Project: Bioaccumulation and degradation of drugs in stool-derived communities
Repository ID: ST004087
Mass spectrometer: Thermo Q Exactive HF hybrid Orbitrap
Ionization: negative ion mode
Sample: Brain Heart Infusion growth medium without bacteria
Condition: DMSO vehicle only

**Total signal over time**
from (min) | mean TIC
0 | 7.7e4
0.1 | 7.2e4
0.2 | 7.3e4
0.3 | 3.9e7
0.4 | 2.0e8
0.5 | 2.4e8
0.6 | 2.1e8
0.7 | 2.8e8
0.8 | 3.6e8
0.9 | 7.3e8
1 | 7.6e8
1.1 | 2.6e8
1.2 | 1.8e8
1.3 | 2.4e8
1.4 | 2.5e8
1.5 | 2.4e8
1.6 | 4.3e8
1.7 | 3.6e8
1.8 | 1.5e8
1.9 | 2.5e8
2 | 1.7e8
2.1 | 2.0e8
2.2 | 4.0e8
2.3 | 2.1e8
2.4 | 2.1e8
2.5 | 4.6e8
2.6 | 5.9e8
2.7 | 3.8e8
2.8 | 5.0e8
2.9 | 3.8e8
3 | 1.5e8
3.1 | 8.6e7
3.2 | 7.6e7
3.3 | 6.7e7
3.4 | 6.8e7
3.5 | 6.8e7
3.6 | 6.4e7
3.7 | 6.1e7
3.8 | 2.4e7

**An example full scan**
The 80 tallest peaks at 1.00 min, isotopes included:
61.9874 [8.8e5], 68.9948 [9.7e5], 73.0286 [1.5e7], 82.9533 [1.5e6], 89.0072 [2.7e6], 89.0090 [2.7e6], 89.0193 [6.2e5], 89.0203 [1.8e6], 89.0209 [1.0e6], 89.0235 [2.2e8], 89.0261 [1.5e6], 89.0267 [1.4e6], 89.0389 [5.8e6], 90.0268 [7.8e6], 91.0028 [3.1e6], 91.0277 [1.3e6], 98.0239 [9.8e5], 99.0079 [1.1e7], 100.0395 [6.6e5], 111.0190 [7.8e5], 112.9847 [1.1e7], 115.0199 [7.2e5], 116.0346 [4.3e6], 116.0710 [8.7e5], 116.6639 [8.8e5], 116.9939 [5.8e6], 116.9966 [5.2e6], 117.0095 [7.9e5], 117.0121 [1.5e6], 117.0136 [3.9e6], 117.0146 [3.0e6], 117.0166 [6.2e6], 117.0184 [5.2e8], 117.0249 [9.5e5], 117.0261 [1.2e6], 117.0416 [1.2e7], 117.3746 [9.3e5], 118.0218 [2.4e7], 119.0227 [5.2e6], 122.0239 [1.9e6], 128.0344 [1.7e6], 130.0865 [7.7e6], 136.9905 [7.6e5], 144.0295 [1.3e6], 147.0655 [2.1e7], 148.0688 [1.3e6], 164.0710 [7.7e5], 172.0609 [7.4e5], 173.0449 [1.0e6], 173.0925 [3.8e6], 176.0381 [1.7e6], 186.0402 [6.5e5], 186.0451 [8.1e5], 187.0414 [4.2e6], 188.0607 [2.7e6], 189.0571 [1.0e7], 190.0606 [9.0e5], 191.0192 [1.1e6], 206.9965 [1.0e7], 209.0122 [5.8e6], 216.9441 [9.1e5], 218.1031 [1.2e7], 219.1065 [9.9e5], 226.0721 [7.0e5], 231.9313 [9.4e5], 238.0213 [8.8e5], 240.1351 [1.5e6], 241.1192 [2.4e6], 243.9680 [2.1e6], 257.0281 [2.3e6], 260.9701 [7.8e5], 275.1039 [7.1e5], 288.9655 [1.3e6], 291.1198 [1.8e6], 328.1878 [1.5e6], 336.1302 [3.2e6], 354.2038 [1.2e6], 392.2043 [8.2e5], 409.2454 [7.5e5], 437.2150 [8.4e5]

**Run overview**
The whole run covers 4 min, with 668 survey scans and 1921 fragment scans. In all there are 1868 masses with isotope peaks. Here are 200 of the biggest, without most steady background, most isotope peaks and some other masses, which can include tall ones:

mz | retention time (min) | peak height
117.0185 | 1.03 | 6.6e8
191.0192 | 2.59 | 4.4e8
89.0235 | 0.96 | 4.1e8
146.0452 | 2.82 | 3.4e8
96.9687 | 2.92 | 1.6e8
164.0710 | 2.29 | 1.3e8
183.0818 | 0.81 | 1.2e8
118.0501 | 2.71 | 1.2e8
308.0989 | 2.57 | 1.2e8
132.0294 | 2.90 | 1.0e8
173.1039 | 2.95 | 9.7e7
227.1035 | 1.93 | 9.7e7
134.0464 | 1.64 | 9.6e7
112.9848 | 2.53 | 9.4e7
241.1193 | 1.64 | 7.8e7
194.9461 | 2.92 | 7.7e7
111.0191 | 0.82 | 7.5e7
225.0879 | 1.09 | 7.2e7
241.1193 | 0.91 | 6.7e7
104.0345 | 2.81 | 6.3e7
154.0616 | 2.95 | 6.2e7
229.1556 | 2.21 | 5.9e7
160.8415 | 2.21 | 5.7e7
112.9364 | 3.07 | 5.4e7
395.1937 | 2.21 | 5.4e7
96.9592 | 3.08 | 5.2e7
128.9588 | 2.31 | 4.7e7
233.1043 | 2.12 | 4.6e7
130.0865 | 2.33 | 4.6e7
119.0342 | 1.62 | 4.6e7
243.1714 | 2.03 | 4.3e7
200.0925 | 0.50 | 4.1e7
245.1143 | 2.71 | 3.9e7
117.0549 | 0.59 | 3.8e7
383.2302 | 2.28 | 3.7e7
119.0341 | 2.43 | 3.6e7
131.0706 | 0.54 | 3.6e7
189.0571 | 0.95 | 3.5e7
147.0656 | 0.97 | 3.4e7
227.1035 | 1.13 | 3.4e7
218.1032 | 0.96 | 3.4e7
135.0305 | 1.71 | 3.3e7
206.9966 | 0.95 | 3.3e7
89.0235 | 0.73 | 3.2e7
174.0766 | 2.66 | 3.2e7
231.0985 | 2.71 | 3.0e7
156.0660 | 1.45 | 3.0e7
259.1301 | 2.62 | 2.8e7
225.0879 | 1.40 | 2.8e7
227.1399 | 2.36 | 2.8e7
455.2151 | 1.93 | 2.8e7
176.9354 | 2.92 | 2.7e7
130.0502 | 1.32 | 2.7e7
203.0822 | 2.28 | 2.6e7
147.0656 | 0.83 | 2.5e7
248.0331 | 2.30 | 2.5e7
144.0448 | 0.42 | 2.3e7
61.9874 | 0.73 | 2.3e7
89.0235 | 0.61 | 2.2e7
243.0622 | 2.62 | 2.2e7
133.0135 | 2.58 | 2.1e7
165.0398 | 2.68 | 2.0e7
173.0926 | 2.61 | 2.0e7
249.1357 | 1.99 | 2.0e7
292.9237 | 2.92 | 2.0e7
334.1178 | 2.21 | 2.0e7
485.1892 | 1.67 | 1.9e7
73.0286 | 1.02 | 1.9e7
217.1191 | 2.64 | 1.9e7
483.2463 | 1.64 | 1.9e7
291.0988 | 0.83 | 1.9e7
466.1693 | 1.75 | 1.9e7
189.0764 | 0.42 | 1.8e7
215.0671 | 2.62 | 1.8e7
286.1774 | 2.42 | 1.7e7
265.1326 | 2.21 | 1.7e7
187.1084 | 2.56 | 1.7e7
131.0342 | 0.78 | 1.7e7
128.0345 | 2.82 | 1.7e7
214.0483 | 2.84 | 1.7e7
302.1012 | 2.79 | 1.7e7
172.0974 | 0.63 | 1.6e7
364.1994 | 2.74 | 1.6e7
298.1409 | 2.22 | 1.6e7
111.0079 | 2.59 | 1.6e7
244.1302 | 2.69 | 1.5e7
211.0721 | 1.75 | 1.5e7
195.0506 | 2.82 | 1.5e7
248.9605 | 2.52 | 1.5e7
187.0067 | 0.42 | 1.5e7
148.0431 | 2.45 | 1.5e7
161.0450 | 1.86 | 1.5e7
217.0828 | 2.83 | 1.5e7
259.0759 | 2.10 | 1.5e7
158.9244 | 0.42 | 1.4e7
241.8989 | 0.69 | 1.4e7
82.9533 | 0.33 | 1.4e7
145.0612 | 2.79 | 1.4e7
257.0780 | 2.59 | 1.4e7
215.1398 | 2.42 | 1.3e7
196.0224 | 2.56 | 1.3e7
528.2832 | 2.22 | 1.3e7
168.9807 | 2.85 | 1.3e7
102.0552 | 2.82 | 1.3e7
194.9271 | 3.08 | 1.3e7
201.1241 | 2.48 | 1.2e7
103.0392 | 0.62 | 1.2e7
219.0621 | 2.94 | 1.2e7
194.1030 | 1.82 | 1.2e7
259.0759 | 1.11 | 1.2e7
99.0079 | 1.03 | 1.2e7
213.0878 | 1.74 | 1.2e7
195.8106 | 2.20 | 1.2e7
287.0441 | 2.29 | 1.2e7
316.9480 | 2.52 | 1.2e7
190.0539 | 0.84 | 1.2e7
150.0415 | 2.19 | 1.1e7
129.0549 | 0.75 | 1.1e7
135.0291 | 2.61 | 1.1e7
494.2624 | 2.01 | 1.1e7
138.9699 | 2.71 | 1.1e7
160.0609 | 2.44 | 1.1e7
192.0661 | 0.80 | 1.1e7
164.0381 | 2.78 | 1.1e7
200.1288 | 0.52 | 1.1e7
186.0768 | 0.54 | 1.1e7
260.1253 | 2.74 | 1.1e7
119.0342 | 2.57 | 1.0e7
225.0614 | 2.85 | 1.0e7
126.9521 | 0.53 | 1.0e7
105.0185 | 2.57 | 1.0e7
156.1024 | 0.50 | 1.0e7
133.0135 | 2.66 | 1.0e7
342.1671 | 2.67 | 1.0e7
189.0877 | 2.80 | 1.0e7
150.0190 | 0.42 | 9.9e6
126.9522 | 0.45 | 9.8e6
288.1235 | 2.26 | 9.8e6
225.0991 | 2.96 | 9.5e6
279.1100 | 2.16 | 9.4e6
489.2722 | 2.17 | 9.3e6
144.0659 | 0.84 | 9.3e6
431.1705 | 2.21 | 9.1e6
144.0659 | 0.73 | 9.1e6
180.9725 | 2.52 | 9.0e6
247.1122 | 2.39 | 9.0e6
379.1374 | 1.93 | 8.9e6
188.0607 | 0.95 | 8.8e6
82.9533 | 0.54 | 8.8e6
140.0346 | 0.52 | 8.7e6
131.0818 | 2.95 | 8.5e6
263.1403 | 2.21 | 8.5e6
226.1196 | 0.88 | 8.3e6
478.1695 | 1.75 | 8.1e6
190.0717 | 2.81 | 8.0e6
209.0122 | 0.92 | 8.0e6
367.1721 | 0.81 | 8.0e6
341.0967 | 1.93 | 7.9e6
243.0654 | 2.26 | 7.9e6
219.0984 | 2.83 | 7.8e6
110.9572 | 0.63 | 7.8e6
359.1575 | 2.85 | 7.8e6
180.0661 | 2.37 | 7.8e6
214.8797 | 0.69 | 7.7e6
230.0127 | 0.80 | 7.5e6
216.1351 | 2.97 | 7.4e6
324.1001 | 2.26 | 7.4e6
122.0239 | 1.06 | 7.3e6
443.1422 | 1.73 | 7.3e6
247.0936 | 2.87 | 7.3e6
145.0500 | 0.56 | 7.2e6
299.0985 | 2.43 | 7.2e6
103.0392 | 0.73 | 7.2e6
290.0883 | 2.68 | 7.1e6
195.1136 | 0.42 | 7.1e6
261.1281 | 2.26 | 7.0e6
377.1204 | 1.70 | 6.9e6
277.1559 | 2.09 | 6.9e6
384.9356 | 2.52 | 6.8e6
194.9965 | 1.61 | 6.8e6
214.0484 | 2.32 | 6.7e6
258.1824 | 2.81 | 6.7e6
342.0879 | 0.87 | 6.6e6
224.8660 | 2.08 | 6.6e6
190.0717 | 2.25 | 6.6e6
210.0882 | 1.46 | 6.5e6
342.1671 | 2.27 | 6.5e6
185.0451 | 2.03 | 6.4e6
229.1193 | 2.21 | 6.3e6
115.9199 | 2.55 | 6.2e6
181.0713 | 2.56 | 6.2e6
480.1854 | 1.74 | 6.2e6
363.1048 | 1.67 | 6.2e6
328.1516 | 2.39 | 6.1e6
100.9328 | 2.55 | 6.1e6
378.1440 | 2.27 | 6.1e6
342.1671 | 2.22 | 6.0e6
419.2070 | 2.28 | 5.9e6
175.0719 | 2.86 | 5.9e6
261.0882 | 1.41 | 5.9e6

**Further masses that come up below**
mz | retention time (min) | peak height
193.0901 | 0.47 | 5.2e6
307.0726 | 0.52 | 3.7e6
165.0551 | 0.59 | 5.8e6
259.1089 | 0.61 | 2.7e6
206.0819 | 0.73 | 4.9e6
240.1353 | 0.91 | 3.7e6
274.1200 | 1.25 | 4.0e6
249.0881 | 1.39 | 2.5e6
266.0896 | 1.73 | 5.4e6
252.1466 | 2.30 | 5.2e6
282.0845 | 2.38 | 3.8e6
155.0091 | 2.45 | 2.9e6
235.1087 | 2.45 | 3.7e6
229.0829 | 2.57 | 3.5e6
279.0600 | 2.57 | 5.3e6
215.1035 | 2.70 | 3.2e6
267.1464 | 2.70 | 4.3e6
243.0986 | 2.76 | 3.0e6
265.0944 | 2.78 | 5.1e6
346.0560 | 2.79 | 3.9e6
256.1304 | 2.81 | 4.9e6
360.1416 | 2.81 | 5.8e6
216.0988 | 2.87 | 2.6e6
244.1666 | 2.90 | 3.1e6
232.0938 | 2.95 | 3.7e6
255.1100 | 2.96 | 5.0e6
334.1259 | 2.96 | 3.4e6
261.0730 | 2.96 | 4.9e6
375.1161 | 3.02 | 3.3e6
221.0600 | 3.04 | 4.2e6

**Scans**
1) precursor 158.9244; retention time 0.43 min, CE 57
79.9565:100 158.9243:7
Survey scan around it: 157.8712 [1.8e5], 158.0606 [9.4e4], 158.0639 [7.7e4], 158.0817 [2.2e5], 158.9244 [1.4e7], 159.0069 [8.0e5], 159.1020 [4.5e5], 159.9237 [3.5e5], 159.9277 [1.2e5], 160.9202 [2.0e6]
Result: Likely (sulfodisulfanyl)methane, CSSS(=O)(=O)O (CH4O3S3, [M-H]-).
Candidates for CH4O3S3 [M-H]-, with the chance of each:
  (sulfodisulfanyl)methane, CSSS(=O)(=O)O (0.78)
  none of these (0.22)

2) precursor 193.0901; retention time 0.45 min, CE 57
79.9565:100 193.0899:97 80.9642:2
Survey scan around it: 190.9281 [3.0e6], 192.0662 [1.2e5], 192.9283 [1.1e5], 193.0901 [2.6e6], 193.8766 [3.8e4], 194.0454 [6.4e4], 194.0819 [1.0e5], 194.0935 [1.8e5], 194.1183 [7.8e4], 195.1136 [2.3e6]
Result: Tentatively octane-1-sulfonic acid, CCCCCCCCS(=O)(=O)O (C8H18O3S, [M-H]-).
Candidates for C8H18O3S [M-H]-, with the chance of each:
  octane-1-sulfonic acid, CCCCCCCCS(=O)(=O)O (0.66)
  none of these (0.34)

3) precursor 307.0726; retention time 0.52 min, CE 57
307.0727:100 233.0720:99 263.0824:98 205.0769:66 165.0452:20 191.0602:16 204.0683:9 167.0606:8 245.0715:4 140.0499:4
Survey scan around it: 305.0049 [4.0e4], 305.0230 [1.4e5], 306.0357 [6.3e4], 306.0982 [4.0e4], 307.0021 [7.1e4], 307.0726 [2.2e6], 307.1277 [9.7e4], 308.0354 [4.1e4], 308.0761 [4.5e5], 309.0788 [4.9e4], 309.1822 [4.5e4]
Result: Likely Flazin, O=C(O)c1cc2c([nH]c3ccccc32)c(-c2ccc(CO)o2)n1 (C17H12N2O4, [M-H]-). Likely class: Harmala alkaloids.
Candidates for C17H12N2O4 [M-H]-, with the chance of each:
  Flazin, O=C(O)c1cc2c([nH]c3ccccc32)c(-c2ccc(CO)o2)n1 (0.75)
  none of these (0.25)

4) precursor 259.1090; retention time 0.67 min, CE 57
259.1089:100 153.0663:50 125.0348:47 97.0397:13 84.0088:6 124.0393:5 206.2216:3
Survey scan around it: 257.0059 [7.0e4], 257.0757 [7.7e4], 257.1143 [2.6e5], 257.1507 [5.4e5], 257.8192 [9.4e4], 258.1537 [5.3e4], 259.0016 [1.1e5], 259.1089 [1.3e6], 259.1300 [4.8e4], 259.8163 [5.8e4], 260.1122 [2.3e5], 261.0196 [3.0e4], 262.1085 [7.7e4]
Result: cyclo(tyrosyl-prolyl), C14H16N2O3, [M-H]-, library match (level 2). SMILES O=C1C(Cc2ccc(O)cc2)N=C(O)C2CCCN12

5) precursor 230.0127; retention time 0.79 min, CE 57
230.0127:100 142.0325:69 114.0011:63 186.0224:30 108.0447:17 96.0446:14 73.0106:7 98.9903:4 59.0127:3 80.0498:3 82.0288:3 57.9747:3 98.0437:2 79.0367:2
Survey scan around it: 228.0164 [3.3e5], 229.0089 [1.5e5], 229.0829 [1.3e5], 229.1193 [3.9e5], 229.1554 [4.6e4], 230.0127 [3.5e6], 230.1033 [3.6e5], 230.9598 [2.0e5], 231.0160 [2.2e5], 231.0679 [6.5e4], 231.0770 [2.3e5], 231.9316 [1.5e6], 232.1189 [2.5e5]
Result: Assigned product ions: 186.0224 C7H8NO3S-, 142.0325 C6H8NOS-, 114.0011 C4H4NOS-, 108.0447 C6H6NO-. Tentatively O=C(O)C1CSC2(C(=O)O)CCC(=O)N12 (C8H9NO5S, [M-H]-).
Candidates for C8H9NO5S [M-H]-, with the chance of each:
  O=C(O)C1CSC2(C(=O)O)CCC(=O)N12 (0.54)
  none of these (0.46)

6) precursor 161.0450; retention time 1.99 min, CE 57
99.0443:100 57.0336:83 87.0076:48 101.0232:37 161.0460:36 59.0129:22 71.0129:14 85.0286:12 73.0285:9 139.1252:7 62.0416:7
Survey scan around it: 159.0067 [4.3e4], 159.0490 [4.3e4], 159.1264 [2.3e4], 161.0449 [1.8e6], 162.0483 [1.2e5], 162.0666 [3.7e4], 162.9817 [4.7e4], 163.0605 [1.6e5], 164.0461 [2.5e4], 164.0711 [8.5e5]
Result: The precursor loses C2H4O2 (acetic acid) to 101.0232. Marker ions: 59.0129 acetate or sugar cross-ring ion. Meglutol, C6H10O5, [M-H]-, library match (level 2). SMILES CC(O)(CC(=O)O)CC(=O)O

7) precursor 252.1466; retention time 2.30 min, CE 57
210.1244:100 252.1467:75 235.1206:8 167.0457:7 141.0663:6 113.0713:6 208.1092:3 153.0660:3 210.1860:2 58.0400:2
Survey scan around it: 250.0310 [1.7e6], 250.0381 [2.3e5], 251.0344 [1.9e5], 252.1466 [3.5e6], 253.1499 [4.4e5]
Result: Peaks explained: 235.1206 C11H15N4O2-, 210.1244 C10H16N3O2-, 141.0663 C6H9N2O2-, 113.0713 C5H9N2O-. [M-H]- of C11H19N5O2; a weak lead is Verpacamide A, NC(N)=NCCCC1NC(=O)C2CCCN2C1=O or something close to it.

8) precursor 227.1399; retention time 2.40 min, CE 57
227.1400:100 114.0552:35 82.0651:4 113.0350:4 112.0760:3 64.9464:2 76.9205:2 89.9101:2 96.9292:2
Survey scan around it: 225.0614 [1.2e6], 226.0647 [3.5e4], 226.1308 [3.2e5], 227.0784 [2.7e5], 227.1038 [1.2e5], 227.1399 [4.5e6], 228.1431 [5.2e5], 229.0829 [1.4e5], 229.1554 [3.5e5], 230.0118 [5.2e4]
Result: Peaks explained: 114.0552 C5H8NO2-, 113.0350 C4H5N2O2-, 112.0760 C6H10NO-, 82.0651 C5H8N-. Likely Leucylproline, CC(C)CC(N)C(=O)N1CCCC1C(=O)O or a close isomer (C11H20N2O3, [M-H]-).

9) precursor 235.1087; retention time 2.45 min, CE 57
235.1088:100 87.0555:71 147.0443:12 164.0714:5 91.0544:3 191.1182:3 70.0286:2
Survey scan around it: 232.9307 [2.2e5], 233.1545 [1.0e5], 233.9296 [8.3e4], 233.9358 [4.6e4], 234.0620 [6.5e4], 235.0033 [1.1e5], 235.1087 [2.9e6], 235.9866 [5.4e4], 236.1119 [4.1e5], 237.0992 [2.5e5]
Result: Losses: CO2 (carbon dioxide) to 191.1182. Neutral formula C12H16N2O3 ([M-H]-); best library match Ala-phe, SMILES C(=O)(NC(Cc1ccccc1)C(=O)O)C(C)N.

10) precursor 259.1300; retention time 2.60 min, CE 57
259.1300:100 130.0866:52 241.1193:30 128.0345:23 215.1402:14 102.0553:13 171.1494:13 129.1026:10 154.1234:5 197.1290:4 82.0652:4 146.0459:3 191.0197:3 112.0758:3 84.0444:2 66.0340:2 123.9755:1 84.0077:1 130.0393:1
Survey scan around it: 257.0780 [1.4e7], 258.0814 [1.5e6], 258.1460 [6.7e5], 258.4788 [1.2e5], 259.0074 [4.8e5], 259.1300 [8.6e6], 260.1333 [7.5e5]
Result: Assigned ions: 241.1193 C11H17N2O4-, 130.0866 C6H12NO2-. [M-H]- of C11H20N2O5; a weak lead is Leu-Glu, CC(C)CC(N)C(=O)NC(CCC(=O)O)C(=O)O or something close to it.
Candidates for C11H20N2O5 [M-H]-, with the chance of each:
  Leu-Glu, CC(C)CC(N)C(=O)NC(CCC(=O)O)C(=O)O (0.10)
  Isoleucylglutamate, CCC(C)C(N)C(=O)NC(CCC(=O)O)C(=O)O (0.07)
  none of these (0.83)

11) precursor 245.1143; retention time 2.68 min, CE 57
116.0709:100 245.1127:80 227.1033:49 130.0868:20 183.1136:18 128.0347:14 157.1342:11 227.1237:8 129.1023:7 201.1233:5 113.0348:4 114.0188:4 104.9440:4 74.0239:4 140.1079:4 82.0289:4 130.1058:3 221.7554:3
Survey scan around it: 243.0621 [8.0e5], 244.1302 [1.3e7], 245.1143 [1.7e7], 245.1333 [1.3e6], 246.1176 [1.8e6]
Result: Peaks explained: 227.1033 C10H15N2O4-, 116.0709 C5H10NO2-. [M-H]- of C10H18N2O5. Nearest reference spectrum Val-Glu, CC(C)C(N)C(=O)NC(CCC(=O)O)C(=O)O; the fit is partial, so an isomer is as likely.

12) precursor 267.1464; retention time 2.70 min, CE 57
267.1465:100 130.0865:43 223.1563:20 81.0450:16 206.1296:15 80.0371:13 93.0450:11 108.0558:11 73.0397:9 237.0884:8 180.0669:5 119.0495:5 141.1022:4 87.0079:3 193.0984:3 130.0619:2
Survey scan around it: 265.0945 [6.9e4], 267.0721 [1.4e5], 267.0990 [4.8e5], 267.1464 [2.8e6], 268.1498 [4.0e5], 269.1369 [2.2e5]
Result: Peaks explained: 223.1563 C11H19N4O-, 206.1296 C11H16N3O-, 130.0865 C6H12NO2-, 81.0450 C4H5N2-. [M-H]- of C12H20N4O3; a weak lead is Histidinyl-Leucine, CC(C)CC(NC(=O)C(N)Cc1c[nH]cn1)C(=O)O or something close to it. Likely class: Carboxylic acids and derivatives.
Candidates for C12H20N4O3 [M-H]-, with the chance of each:
  Histidinyl-Leucine, CC(C)CC(NC(=O)C(N)Cc1c[nH]cn1)C(=O)O (0.26)
  Histidinyl-Isoleucine, CCC(C)C(NC(=O)C(N)Cc1c[nH]cn1)C(=O)O (0.16)
  none of these (0.58)

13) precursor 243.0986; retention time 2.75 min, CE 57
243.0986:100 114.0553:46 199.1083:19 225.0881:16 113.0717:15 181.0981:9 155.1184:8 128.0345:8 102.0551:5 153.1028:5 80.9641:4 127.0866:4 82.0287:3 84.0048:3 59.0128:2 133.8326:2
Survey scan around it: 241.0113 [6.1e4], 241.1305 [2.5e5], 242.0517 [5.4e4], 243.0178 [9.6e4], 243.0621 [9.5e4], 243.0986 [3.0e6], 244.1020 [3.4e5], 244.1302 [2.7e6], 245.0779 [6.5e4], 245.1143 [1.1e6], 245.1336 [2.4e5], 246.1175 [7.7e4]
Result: Assigned product ions: 225.0881 C10H13N2O4-, 199.1083 C9H15N2O3-, 114.0553 C5H8NO2-. [M-H]- of C10H16N2O5; a weak lead is Prolylglutamic acid, O=C(O)CCC(NC(=O)C1CCCN1)C(=O)O or something close to it. Likely class: Carboxylic acids and derivatives.

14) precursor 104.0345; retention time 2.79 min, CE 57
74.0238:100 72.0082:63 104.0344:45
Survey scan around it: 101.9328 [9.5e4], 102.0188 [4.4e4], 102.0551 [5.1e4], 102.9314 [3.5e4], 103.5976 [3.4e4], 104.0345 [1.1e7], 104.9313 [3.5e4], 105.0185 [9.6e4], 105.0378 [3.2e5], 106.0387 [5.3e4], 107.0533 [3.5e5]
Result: Likely SERINE, NC(CO)C(=O)O (C3H7NO3, [M-H]-). Likely class: Carboxylic acids and derivatives. This scan alone may not settle the call.
Candidates for C3H7NO3 [M-H]-, with the chance of each:
  SERINE, NC(CO)C(=O)O (0.86)
  none of these (0.14)

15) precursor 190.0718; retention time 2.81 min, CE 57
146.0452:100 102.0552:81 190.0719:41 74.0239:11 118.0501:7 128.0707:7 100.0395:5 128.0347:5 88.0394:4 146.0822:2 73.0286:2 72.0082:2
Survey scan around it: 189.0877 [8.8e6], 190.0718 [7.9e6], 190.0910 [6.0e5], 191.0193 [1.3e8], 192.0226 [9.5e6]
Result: Fragment formulas: 146.0452 C5H8NO4-, 128.0707 C6H10NO2-, 118.0501 C4H8NO3-, 102.0552 C4H8NO2-, 100.0395 C4H6NO2-, 74.0239 C2H4NO2-. Tentatively N-lactoylthreonine, CC(O)C(=O)NC(C(=O)O)C(C)O (C7H13NO5, [M-H]-).
Candidates for C7H13NO5 [M-H]-, with the chance of each:
  N-lactoylthreonine, CC(O)C(=O)NC(C(=O)O)C(C)O (0.65)
  none of these (0.35)

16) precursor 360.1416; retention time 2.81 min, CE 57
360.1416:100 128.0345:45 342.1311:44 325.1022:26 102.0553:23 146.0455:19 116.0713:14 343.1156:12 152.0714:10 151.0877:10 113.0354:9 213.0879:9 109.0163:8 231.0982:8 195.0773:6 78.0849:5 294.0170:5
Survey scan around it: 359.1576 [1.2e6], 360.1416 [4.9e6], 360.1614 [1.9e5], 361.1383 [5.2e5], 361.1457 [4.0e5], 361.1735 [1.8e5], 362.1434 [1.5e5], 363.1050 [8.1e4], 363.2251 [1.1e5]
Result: Assigned product ions: 342.1311 C14H20N3O7-, 325.1022 C14H17N2O7-, 146.0455 C5H8NO4-, 128.0345 C5H6NO3-, 116.0713 C5H10NO2-, 102.0553 C4H8NO2-. Likely Asp-Val-Glu, CC(C)C(NC(=O)C(N)CC(=O)O)C(=O)NC(CCC(=O)O)C(=O)O or a close isomer (C14H23N3O8, [M-H]-).

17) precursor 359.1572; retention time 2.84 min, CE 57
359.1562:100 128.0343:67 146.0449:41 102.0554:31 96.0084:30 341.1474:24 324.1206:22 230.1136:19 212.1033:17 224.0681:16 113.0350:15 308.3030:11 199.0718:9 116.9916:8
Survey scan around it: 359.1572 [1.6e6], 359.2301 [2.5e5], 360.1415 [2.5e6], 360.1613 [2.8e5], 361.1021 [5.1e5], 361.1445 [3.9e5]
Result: Fragments: 341.1474 C14H21N4O6-, 324.1206 C14H18N3O6-, 146.0449 C5H8NO4-, 128.0343 C5H6NO3-, 102.0554 C4H8NO2-, 96.0084 C4H2NO2-. [M-H]- of C14H24N4O7; a weak lead is Val-Asn-Glu, CC(C)C(N)C(=O)NC(CC(N)=O)C(=O)NC(CCC(=O)O)C(=O)O or something close to it. Likely class: Polypeptides.

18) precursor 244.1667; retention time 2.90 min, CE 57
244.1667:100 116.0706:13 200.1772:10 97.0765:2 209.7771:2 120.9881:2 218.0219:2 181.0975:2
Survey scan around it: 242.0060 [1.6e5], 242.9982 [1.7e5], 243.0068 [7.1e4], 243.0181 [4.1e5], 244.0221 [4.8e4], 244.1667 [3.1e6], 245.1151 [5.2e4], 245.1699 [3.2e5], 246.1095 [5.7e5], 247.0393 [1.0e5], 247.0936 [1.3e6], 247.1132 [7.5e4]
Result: Fragment formulas: 200.1772 C10H22N3O-, 116.0706 C5H10NO2-, 97.0765 C5H9N2-. [M-H]- of C11H23N3O3; a weak lead is Lysylvaline, CC(C)C(NC(=O)C(N)CCCCN)C(=O)O or something close to it. Likely class: Carboxylic acids and derivatives.

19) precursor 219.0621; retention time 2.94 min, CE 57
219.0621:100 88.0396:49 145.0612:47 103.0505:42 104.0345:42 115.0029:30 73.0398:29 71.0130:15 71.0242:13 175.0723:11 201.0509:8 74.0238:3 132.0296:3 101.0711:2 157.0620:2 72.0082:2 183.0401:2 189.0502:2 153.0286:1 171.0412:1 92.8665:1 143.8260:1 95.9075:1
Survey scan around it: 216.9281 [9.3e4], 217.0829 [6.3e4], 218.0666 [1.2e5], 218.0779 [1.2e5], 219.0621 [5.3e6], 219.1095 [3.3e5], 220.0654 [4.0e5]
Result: Peaks explained: 145.0612 C5H9N2O3-, 104.0345 C3H6NO3-, 103.0505 C3H7N2O2-, 88.0396 C3H6NO2-. [M-H]- of C7H12N2O6; a weak lead is H-ser-asp-oh, NC(CO)C(=O)NC(CC(=O)O)C(=O)O or something close to it.

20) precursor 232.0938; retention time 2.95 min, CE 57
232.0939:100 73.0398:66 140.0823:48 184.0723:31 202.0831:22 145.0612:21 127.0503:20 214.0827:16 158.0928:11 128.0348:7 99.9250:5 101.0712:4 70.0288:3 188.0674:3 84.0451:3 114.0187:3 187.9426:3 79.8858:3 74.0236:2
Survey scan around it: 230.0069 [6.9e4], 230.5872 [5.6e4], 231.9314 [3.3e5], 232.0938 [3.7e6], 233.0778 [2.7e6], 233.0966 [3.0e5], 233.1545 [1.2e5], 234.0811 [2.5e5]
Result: Fragment formulas: 202.0831 C7H12N3O4-, 184.0723 C7H10N3O3-, 140.0823 C6H10N3O-, 73.0398 C2H5N2O-. [M-H]- of C8H15N3O5; a weak lead is Ser-Gln, NC(=O)CCC(NC(=O)C(N)CO)C(=O)O or something close to it.

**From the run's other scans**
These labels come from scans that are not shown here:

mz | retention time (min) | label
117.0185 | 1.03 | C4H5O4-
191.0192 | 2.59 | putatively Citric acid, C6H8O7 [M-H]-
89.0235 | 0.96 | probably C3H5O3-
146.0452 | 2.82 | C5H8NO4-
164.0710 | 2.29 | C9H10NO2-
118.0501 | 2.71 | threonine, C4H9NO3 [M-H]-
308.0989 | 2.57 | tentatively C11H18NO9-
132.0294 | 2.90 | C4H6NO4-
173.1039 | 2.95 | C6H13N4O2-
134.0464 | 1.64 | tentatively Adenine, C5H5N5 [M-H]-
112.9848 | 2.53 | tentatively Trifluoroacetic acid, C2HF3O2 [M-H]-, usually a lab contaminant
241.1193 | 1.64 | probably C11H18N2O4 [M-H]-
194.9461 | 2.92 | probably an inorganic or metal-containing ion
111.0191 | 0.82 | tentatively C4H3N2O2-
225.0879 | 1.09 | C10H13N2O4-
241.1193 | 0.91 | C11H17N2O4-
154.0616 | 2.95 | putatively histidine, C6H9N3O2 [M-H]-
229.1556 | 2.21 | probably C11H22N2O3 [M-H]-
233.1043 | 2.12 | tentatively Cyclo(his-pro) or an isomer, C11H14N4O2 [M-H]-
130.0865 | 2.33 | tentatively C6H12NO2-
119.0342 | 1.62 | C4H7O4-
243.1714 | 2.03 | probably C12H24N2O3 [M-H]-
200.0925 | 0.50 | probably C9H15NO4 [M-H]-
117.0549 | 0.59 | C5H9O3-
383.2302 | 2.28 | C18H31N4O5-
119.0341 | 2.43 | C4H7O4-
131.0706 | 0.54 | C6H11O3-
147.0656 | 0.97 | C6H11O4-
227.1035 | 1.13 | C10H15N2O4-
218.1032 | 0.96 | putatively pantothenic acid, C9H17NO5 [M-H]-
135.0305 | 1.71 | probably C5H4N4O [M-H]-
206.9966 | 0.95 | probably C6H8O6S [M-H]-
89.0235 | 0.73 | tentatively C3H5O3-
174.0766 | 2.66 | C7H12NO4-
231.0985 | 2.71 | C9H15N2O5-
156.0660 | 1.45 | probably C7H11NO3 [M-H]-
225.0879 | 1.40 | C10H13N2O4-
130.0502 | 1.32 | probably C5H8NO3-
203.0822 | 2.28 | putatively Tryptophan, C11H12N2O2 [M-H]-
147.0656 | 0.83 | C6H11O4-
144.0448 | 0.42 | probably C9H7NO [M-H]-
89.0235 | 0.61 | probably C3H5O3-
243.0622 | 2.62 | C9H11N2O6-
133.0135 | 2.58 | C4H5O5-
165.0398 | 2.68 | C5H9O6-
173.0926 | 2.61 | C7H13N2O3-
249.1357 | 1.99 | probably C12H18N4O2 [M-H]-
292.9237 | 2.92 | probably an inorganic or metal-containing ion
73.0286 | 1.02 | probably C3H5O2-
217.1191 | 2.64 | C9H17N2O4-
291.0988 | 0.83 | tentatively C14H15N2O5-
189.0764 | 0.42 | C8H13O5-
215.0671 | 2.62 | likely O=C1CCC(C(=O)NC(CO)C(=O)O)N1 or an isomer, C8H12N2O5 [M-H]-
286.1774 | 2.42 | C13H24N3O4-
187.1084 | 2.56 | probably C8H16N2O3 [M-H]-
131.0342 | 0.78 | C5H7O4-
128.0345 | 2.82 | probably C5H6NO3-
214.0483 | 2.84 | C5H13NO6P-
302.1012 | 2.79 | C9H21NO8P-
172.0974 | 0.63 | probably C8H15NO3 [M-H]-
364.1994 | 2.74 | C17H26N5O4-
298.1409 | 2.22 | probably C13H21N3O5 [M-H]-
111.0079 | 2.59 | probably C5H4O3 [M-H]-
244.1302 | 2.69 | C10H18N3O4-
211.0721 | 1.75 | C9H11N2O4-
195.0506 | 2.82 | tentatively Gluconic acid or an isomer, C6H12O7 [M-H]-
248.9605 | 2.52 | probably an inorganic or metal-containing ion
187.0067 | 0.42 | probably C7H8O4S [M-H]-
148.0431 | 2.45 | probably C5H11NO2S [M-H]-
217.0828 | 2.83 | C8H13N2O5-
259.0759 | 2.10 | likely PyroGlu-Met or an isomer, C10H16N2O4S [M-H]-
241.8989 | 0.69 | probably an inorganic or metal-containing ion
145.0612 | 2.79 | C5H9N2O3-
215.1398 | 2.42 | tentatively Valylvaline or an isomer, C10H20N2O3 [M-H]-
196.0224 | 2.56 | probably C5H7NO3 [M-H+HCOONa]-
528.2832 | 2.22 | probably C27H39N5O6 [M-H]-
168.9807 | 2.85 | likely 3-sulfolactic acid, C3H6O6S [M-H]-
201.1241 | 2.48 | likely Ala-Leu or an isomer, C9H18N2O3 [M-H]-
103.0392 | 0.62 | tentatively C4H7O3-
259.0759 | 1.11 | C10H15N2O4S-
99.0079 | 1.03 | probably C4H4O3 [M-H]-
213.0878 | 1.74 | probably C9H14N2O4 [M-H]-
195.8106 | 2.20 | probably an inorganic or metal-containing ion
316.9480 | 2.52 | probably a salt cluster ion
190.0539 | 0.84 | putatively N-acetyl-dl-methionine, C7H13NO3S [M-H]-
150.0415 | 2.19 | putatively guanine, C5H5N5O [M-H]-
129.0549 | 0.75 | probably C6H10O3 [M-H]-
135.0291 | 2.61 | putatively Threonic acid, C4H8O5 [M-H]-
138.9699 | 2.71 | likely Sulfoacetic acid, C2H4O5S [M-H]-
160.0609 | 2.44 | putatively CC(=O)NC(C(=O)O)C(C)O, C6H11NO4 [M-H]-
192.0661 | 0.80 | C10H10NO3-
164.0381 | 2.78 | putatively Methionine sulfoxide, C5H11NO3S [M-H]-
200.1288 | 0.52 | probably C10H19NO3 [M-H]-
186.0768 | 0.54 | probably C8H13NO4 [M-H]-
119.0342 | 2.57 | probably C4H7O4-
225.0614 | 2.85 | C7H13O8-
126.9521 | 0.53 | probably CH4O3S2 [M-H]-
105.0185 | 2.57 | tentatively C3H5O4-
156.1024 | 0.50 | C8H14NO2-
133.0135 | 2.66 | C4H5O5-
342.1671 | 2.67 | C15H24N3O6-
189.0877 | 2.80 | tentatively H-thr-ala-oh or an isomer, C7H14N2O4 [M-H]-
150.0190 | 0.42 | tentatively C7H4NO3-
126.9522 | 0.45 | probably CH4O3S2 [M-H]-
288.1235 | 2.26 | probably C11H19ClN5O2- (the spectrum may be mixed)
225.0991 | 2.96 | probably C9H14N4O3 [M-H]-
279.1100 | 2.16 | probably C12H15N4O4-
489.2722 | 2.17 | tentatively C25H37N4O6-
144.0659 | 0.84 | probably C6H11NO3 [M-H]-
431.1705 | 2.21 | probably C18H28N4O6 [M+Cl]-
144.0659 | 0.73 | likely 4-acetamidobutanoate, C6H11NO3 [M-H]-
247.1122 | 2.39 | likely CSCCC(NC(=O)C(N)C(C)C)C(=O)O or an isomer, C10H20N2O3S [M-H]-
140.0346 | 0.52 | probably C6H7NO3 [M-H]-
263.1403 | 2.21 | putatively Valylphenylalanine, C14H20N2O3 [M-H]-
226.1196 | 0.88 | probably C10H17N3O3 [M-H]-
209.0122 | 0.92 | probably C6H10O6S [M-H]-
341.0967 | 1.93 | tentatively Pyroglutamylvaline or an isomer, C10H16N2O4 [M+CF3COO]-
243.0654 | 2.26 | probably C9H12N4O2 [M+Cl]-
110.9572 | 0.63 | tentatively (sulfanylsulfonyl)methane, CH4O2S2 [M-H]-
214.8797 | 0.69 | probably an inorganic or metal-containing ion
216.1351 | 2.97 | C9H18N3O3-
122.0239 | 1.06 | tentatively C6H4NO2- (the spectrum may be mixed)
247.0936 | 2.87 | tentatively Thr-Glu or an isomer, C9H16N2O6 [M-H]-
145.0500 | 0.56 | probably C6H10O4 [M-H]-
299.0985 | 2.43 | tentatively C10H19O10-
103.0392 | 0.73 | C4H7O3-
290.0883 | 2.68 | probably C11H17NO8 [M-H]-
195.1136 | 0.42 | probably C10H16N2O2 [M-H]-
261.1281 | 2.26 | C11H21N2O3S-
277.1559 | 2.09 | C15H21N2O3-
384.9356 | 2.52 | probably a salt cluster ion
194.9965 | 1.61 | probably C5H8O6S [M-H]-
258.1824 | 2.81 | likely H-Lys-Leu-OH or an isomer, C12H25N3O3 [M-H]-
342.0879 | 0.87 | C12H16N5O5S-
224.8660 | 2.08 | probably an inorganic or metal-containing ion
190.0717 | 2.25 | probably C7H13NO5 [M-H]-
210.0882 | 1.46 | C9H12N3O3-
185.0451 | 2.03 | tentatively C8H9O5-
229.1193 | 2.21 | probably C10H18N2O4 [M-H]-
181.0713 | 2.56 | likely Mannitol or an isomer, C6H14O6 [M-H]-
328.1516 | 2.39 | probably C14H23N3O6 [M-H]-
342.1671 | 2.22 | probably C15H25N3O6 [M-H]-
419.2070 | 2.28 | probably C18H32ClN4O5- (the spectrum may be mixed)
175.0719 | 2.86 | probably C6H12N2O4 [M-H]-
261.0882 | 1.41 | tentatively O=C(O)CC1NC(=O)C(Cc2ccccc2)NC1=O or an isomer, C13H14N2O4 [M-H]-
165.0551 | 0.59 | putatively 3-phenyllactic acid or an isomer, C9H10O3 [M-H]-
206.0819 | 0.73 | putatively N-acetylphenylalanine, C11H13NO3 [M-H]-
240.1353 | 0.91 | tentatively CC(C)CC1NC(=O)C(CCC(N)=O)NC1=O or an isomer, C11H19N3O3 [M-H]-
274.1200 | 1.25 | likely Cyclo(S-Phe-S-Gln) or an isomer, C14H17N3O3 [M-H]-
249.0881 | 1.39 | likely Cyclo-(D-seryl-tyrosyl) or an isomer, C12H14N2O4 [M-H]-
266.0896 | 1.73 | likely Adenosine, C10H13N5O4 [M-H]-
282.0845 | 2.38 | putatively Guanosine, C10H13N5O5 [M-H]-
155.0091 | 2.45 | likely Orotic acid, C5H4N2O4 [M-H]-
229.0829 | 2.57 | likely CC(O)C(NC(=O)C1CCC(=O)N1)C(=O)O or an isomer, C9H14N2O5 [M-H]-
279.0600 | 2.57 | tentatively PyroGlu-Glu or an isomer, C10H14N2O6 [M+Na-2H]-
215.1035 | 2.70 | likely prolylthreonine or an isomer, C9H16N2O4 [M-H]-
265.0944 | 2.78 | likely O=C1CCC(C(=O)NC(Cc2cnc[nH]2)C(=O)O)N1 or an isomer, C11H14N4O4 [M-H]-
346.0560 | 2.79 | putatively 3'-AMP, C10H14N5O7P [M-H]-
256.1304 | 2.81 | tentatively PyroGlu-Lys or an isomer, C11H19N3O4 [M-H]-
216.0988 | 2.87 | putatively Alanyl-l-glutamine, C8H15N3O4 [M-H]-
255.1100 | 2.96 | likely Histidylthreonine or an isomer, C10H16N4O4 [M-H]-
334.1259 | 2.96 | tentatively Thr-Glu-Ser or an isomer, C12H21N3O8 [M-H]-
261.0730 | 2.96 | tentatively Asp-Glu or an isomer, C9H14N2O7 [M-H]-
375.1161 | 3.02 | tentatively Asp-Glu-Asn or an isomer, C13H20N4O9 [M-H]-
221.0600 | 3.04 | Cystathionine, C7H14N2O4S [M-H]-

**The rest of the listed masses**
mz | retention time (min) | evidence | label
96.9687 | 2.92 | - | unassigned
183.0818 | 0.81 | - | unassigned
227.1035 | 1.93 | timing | probably [M-H]- of the molecule that gives 341.0967 (tentatively Pyroglutamylvaline or an isomer)
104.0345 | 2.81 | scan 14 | likely SERINE, C3H7NO3 [M-H]-
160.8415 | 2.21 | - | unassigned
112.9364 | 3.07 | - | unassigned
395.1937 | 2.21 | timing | probably [M-H]- of the molecule that gives 431.1705 (C18H28N4O6)
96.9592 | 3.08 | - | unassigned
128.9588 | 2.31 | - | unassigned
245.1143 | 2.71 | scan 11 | tentatively Val-Glu or an isomer, C10H18N2O5 [M-H]-
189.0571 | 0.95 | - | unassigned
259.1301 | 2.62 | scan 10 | tentatively Leu-Glu or an isomer, C11H20N2O5 [M-H]-
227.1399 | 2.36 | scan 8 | likely Leucylproline or an isomer, C11H20N2O3 [M-H]-
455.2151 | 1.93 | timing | probably [2M-H]- of the molecule that gives 341.0967 (tentatively Pyroglutamylvaline or an isomer)
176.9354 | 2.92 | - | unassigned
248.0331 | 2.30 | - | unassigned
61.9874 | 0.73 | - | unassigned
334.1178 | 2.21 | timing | probably [M+Cl]- of the molecule that gives 298.1409 (C13H21N3O5)
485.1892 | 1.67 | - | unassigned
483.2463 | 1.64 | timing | probably [2M-H]- of the molecule that gives 241.1193 (C11H18N2O4)
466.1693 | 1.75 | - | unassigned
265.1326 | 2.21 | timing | probably [M+Cl]- of the molecule that gives 229.1556 (C11H22N2O3)
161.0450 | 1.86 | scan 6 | putatively Meglutol, C6H10O5 [M-H]-
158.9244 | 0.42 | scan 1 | likely (sulfodisulfanyl)methane, CH4O3S3 [M-H]-
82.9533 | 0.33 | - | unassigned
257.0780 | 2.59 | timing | probably [M-H]- of the molecule that gives 279.0600 (tentatively PyroGlu-Glu or an isomer)
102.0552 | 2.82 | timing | probably an in-source fragment of the molecule that gives 190.0717 (tentatively N-lactoylthreonine)
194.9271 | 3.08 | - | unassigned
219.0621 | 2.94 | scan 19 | tentatively H-ser-asp-oh or an isomer, C7H12N2O6 [M-H]-
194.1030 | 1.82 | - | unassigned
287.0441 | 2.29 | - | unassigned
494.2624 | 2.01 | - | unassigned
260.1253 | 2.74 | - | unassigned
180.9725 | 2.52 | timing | probably [M-H+HCOONa]- of the molecule that gives 112.9848 (tentatively Trifluoroacetic acid), usually a lab contaminant
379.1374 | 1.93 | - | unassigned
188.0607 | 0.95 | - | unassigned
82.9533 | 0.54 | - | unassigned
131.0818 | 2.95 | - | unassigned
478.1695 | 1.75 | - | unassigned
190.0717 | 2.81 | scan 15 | tentatively N-lactoylthreonine, C7H13NO5 [M-H]-
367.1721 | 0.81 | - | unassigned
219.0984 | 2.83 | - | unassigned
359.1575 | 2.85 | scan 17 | tentatively Val-Asn-Glu or an isomer, C14H24N4O7 [M-H]-
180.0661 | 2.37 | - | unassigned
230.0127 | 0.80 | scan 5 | tentatively O=C(O)C1CSC2(C(=O)O)CCC(=O)N12, C8H9NO5S [M-H]-
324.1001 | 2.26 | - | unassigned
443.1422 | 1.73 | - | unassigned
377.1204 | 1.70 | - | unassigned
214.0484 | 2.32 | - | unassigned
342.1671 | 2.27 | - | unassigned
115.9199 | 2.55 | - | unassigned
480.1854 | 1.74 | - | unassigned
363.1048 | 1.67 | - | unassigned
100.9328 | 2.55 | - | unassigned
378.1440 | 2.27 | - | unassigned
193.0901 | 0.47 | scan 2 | tentatively octane-1-sulfonic acid, C8H18O3S [M-H]-, usually a lab contaminant
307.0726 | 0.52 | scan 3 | likely Flazin, C17H12N2O4 [M-H]-
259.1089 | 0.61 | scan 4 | putatively cyclo(tyrosyl-prolyl), C14H16N2O3 [M-H]-
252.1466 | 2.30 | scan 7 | tentatively Verpacamide A or an isomer, C11H19N5O2 [M-H]-
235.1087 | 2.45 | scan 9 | putatively Ala-phe, C12H16N2O3 [M-H]-
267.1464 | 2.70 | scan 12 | tentatively Histidinyl-Leucine or an isomer, C12H20N4O3 [M-H]-
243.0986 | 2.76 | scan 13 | tentatively Prolylglutamic acid or an isomer, C10H16N2O5 [M-H]-
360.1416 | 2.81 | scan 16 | likely Asp-Val-Glu or an isomer, C14H23N3O8 [M-H]-
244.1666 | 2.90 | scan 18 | tentatively Lysylvaline or an isomer, C11H23N3O3 [M-H]-
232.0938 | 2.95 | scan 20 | tentatively Ser-Gln or an isomer, C8H15N3O5 [M-H]-

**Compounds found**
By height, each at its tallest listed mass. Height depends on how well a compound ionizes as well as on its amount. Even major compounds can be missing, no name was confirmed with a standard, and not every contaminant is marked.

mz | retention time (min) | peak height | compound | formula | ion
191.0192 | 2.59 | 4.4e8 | putatively Citric acid | C6H8O7 | [M-H]-
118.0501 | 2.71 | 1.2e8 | threonine | C4H9NO3 | [M-H]-
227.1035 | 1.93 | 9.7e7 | tentatively Pyroglutamylvaline or an isomer | C10H16N2O4 | probably [M-H]-
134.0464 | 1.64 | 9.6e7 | tentatively Adenine | C5H5N5 | [M-H]-
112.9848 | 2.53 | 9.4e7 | tentatively Trifluoroacetic acid, usually a lab contaminant | C2HF3O2 | [M-H]-
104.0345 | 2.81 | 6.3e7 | likely SERINE | C3H7NO3 | [M-H]-
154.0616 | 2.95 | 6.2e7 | putatively histidine | C6H9N3O2 | [M-H]-
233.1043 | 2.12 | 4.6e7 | tentatively Cyclo(his-pro) or an isomer | C11H14N4O2 | [M-H]-
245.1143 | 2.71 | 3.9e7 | tentatively Val-Glu or an isomer | C10H18N2O5 | [M-H]-
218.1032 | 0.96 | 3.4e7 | putatively pantothenic acid | C9H17NO5 | [M-H]-
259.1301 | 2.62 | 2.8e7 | tentatively Leu-Glu or an isomer | C11H20N2O5 | [M-H]-
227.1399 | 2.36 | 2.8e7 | likely Leucylproline or an isomer | C11H20N2O3 | [M-H]-
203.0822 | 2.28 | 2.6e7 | putatively Tryptophan | C11H12N2O2 | [M-H]-
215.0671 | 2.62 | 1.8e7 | likely O=C1CCC(C(=O)NC(CO)C(=O)O)N1 or an isomer | C8H12N2O5 | [M-H]-
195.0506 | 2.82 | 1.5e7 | tentatively Gluconic acid or an isomer | C6H12O7 | [M-H]-
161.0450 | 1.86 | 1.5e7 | putatively Meglutol | C6H10O5 | [M-H]-
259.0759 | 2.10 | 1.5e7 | likely PyroGlu-Met or an isomer | C10H16N2O4S | [M-H]-
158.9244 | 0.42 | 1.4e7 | likely (sulfodisulfanyl)methane | CH4O3S3 | [M-H]-
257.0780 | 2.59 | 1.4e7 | tentatively PyroGlu-Glu or an isomer | C10H14N2O6 | probably [M-H]-
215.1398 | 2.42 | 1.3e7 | tentatively Valylvaline or an isomer | C10H20N2O3 | [M-H]-
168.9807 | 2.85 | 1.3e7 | likely 3-sulfolactic acid | C3H6O6S | [M-H]-
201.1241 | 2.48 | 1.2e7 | likely Ala-Leu or an isomer | C9H18N2O3 | [M-H]-
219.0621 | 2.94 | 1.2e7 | tentatively H-ser-asp-oh or an isomer | C7H12N2O6 | [M-H]-
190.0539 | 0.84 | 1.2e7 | putatively N-acetyl-dl-methionine | C7H13NO3S | [M-H]-
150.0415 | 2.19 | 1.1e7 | putatively guanine | C5H5N5O | [M-H]-
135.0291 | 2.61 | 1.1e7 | putatively Threonic acid | C4H8O5 | [M-H]-
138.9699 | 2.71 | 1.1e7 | likely Sulfoacetic acid | C2H4O5S | [M-H]-
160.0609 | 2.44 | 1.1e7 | putatively CC(=O)NC(C(=O)O)C(C)O | C6H11NO4 | [M-H]-
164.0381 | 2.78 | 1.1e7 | putatively Methionine sulfoxide | C5H11NO3S | [M-H]-
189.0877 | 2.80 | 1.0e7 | tentatively H-thr-ala-oh or an isomer | C7H14N2O4 | [M-H]-
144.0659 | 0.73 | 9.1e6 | likely 4-acetamidobutanoate | C6H11NO3 | [M-H]-
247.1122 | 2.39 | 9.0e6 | likely CSCCC(NC(=O)C(N)C(C)C)C(=O)O or an isomer | C10H20N2O3S | [M-H]-
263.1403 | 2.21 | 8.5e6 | putatively Valylphenylalanine | C14H20N2O3 | [M-H]-
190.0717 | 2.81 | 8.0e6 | tentatively N-lactoylthreonine | C7H13NO5 | [M-H]-
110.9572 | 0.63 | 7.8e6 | tentatively (sulfanylsulfonyl)methane | CH4O2S2 | [M-H]-
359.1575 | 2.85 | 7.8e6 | tentatively Val-Asn-Glu or an isomer | C14H24N4O7 | [M-H]-
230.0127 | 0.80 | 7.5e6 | tentatively O=C(O)C1CSC2(C(=O)O)CCC(=O)N12 | C8H9NO5S | [M-H]-
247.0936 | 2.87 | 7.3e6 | tentatively Thr-Glu or an isomer | C9H16N2O6 | [M-H]-
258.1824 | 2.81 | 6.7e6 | likely H-Lys-Leu-OH or an isomer | C12H25N3O3 | [M-H]-
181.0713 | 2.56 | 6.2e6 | likely Mannitol or an isomer | C6H14O6 | [M-H]-
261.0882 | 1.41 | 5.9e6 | tentatively O=C(O)CC1NC(=O)C(Cc2ccccc2)NC1=O or an isomer | C13H14N2O4 | [M-H]-
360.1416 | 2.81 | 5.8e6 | likely Asp-Val-Glu or an isomer | C14H23N3O8 | [M-H]-
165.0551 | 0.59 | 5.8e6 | putatively 3-phenyllactic acid or an isomer | C9H10O3 | [M-H]-
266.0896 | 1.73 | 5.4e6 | likely Adenosine | C10H13N5O4 | [M-H]-
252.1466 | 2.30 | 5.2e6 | tentatively Verpacamide A or an isomer | C11H19N5O2 | [M-H]-
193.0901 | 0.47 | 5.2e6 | tentatively octane-1-sulfonic acid, usually a lab contaminant | C8H18O3S | [M-H]-
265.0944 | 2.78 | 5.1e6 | likely O=C1CCC(C(=O)NC(Cc2cnc[nH]2)C(=O)O)N1 or an isomer | C11H14N4O4 | [M-H]-
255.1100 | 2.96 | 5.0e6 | likely Histidylthreonine or an isomer | C10H16N4O4 | [M-H]-
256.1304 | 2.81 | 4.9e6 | tentatively PyroGlu-Lys or an isomer | C11H19N3O4 | [M-H]-
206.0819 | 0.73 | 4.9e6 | putatively N-acetylphenylalanine | C11H13NO3 | [M-H]-
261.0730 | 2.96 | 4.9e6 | tentatively Asp-Glu or an isomer | C9H14N2O7 | [M-H]-
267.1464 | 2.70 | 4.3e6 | tentatively Histidinyl-Leucine or an isomer | C12H20N4O3 | [M-H]-
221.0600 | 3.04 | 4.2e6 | Cystathionine | C7H14N2O4S | [M-H]-
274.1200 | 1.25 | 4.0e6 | likely Cyclo(S-Phe-S-Gln) or an isomer | C14H17N3O3 | [M-H]-
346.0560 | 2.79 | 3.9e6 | putatively 3'-AMP | C10H14N5O7P | [M-H]-
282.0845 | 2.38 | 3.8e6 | putatively Guanosine | C10H13N5O5 | [M-H]-
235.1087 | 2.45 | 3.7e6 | putatively Ala-phe | C12H16N2O3 | [M-H]-
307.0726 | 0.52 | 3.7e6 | likely Flazin | C17H12N2O4 | [M-H]-
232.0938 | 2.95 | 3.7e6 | tentatively Ser-Gln or an isomer | C8H15N3O5 | [M-H]-
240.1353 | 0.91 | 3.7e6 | tentatively CC(C)CC1NC(=O)C(CCC(N)=O)NC1=O or an isomer | C11H19N3O3 | [M-H]-
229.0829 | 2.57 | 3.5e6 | likely CC(O)C(NC(=O)C1CCC(=O)N1)C(=O)O or an isomer | C9H14N2O5 | [M-H]-
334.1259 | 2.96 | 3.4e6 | tentatively Thr-Glu-Ser or an isomer | C12H21N3O8 | [M-H]-
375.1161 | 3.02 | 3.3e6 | tentatively Asp-Glu-Asn or an isomer | C13H20N4O9 | [M-H]-
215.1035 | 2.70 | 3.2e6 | likely prolylthreonine or an isomer | C9H16N2O4 | [M-H]-
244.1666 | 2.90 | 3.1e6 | tentatively Lysylvaline or an isomer | C11H23N3O3 | [M-H]-
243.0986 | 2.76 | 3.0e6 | tentatively Prolylglutamic acid or an isomer | C10H16N2O5 | [M-H]-
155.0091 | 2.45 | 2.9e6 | likely Orotic acid | C5H4N2O4 | [M-H]-
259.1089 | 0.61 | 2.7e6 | putatively cyclo(tyrosyl-prolyl) | C14H16N2O3 | [M-H]-
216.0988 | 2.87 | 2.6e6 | putatively Alanyl-l-glutamine | C8H15N3O4 | [M-H]-
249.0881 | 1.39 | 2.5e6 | likely Cyclo-(D-seryl-tyrosyl) or an isomer | C12H14N2O4 | [M-H]-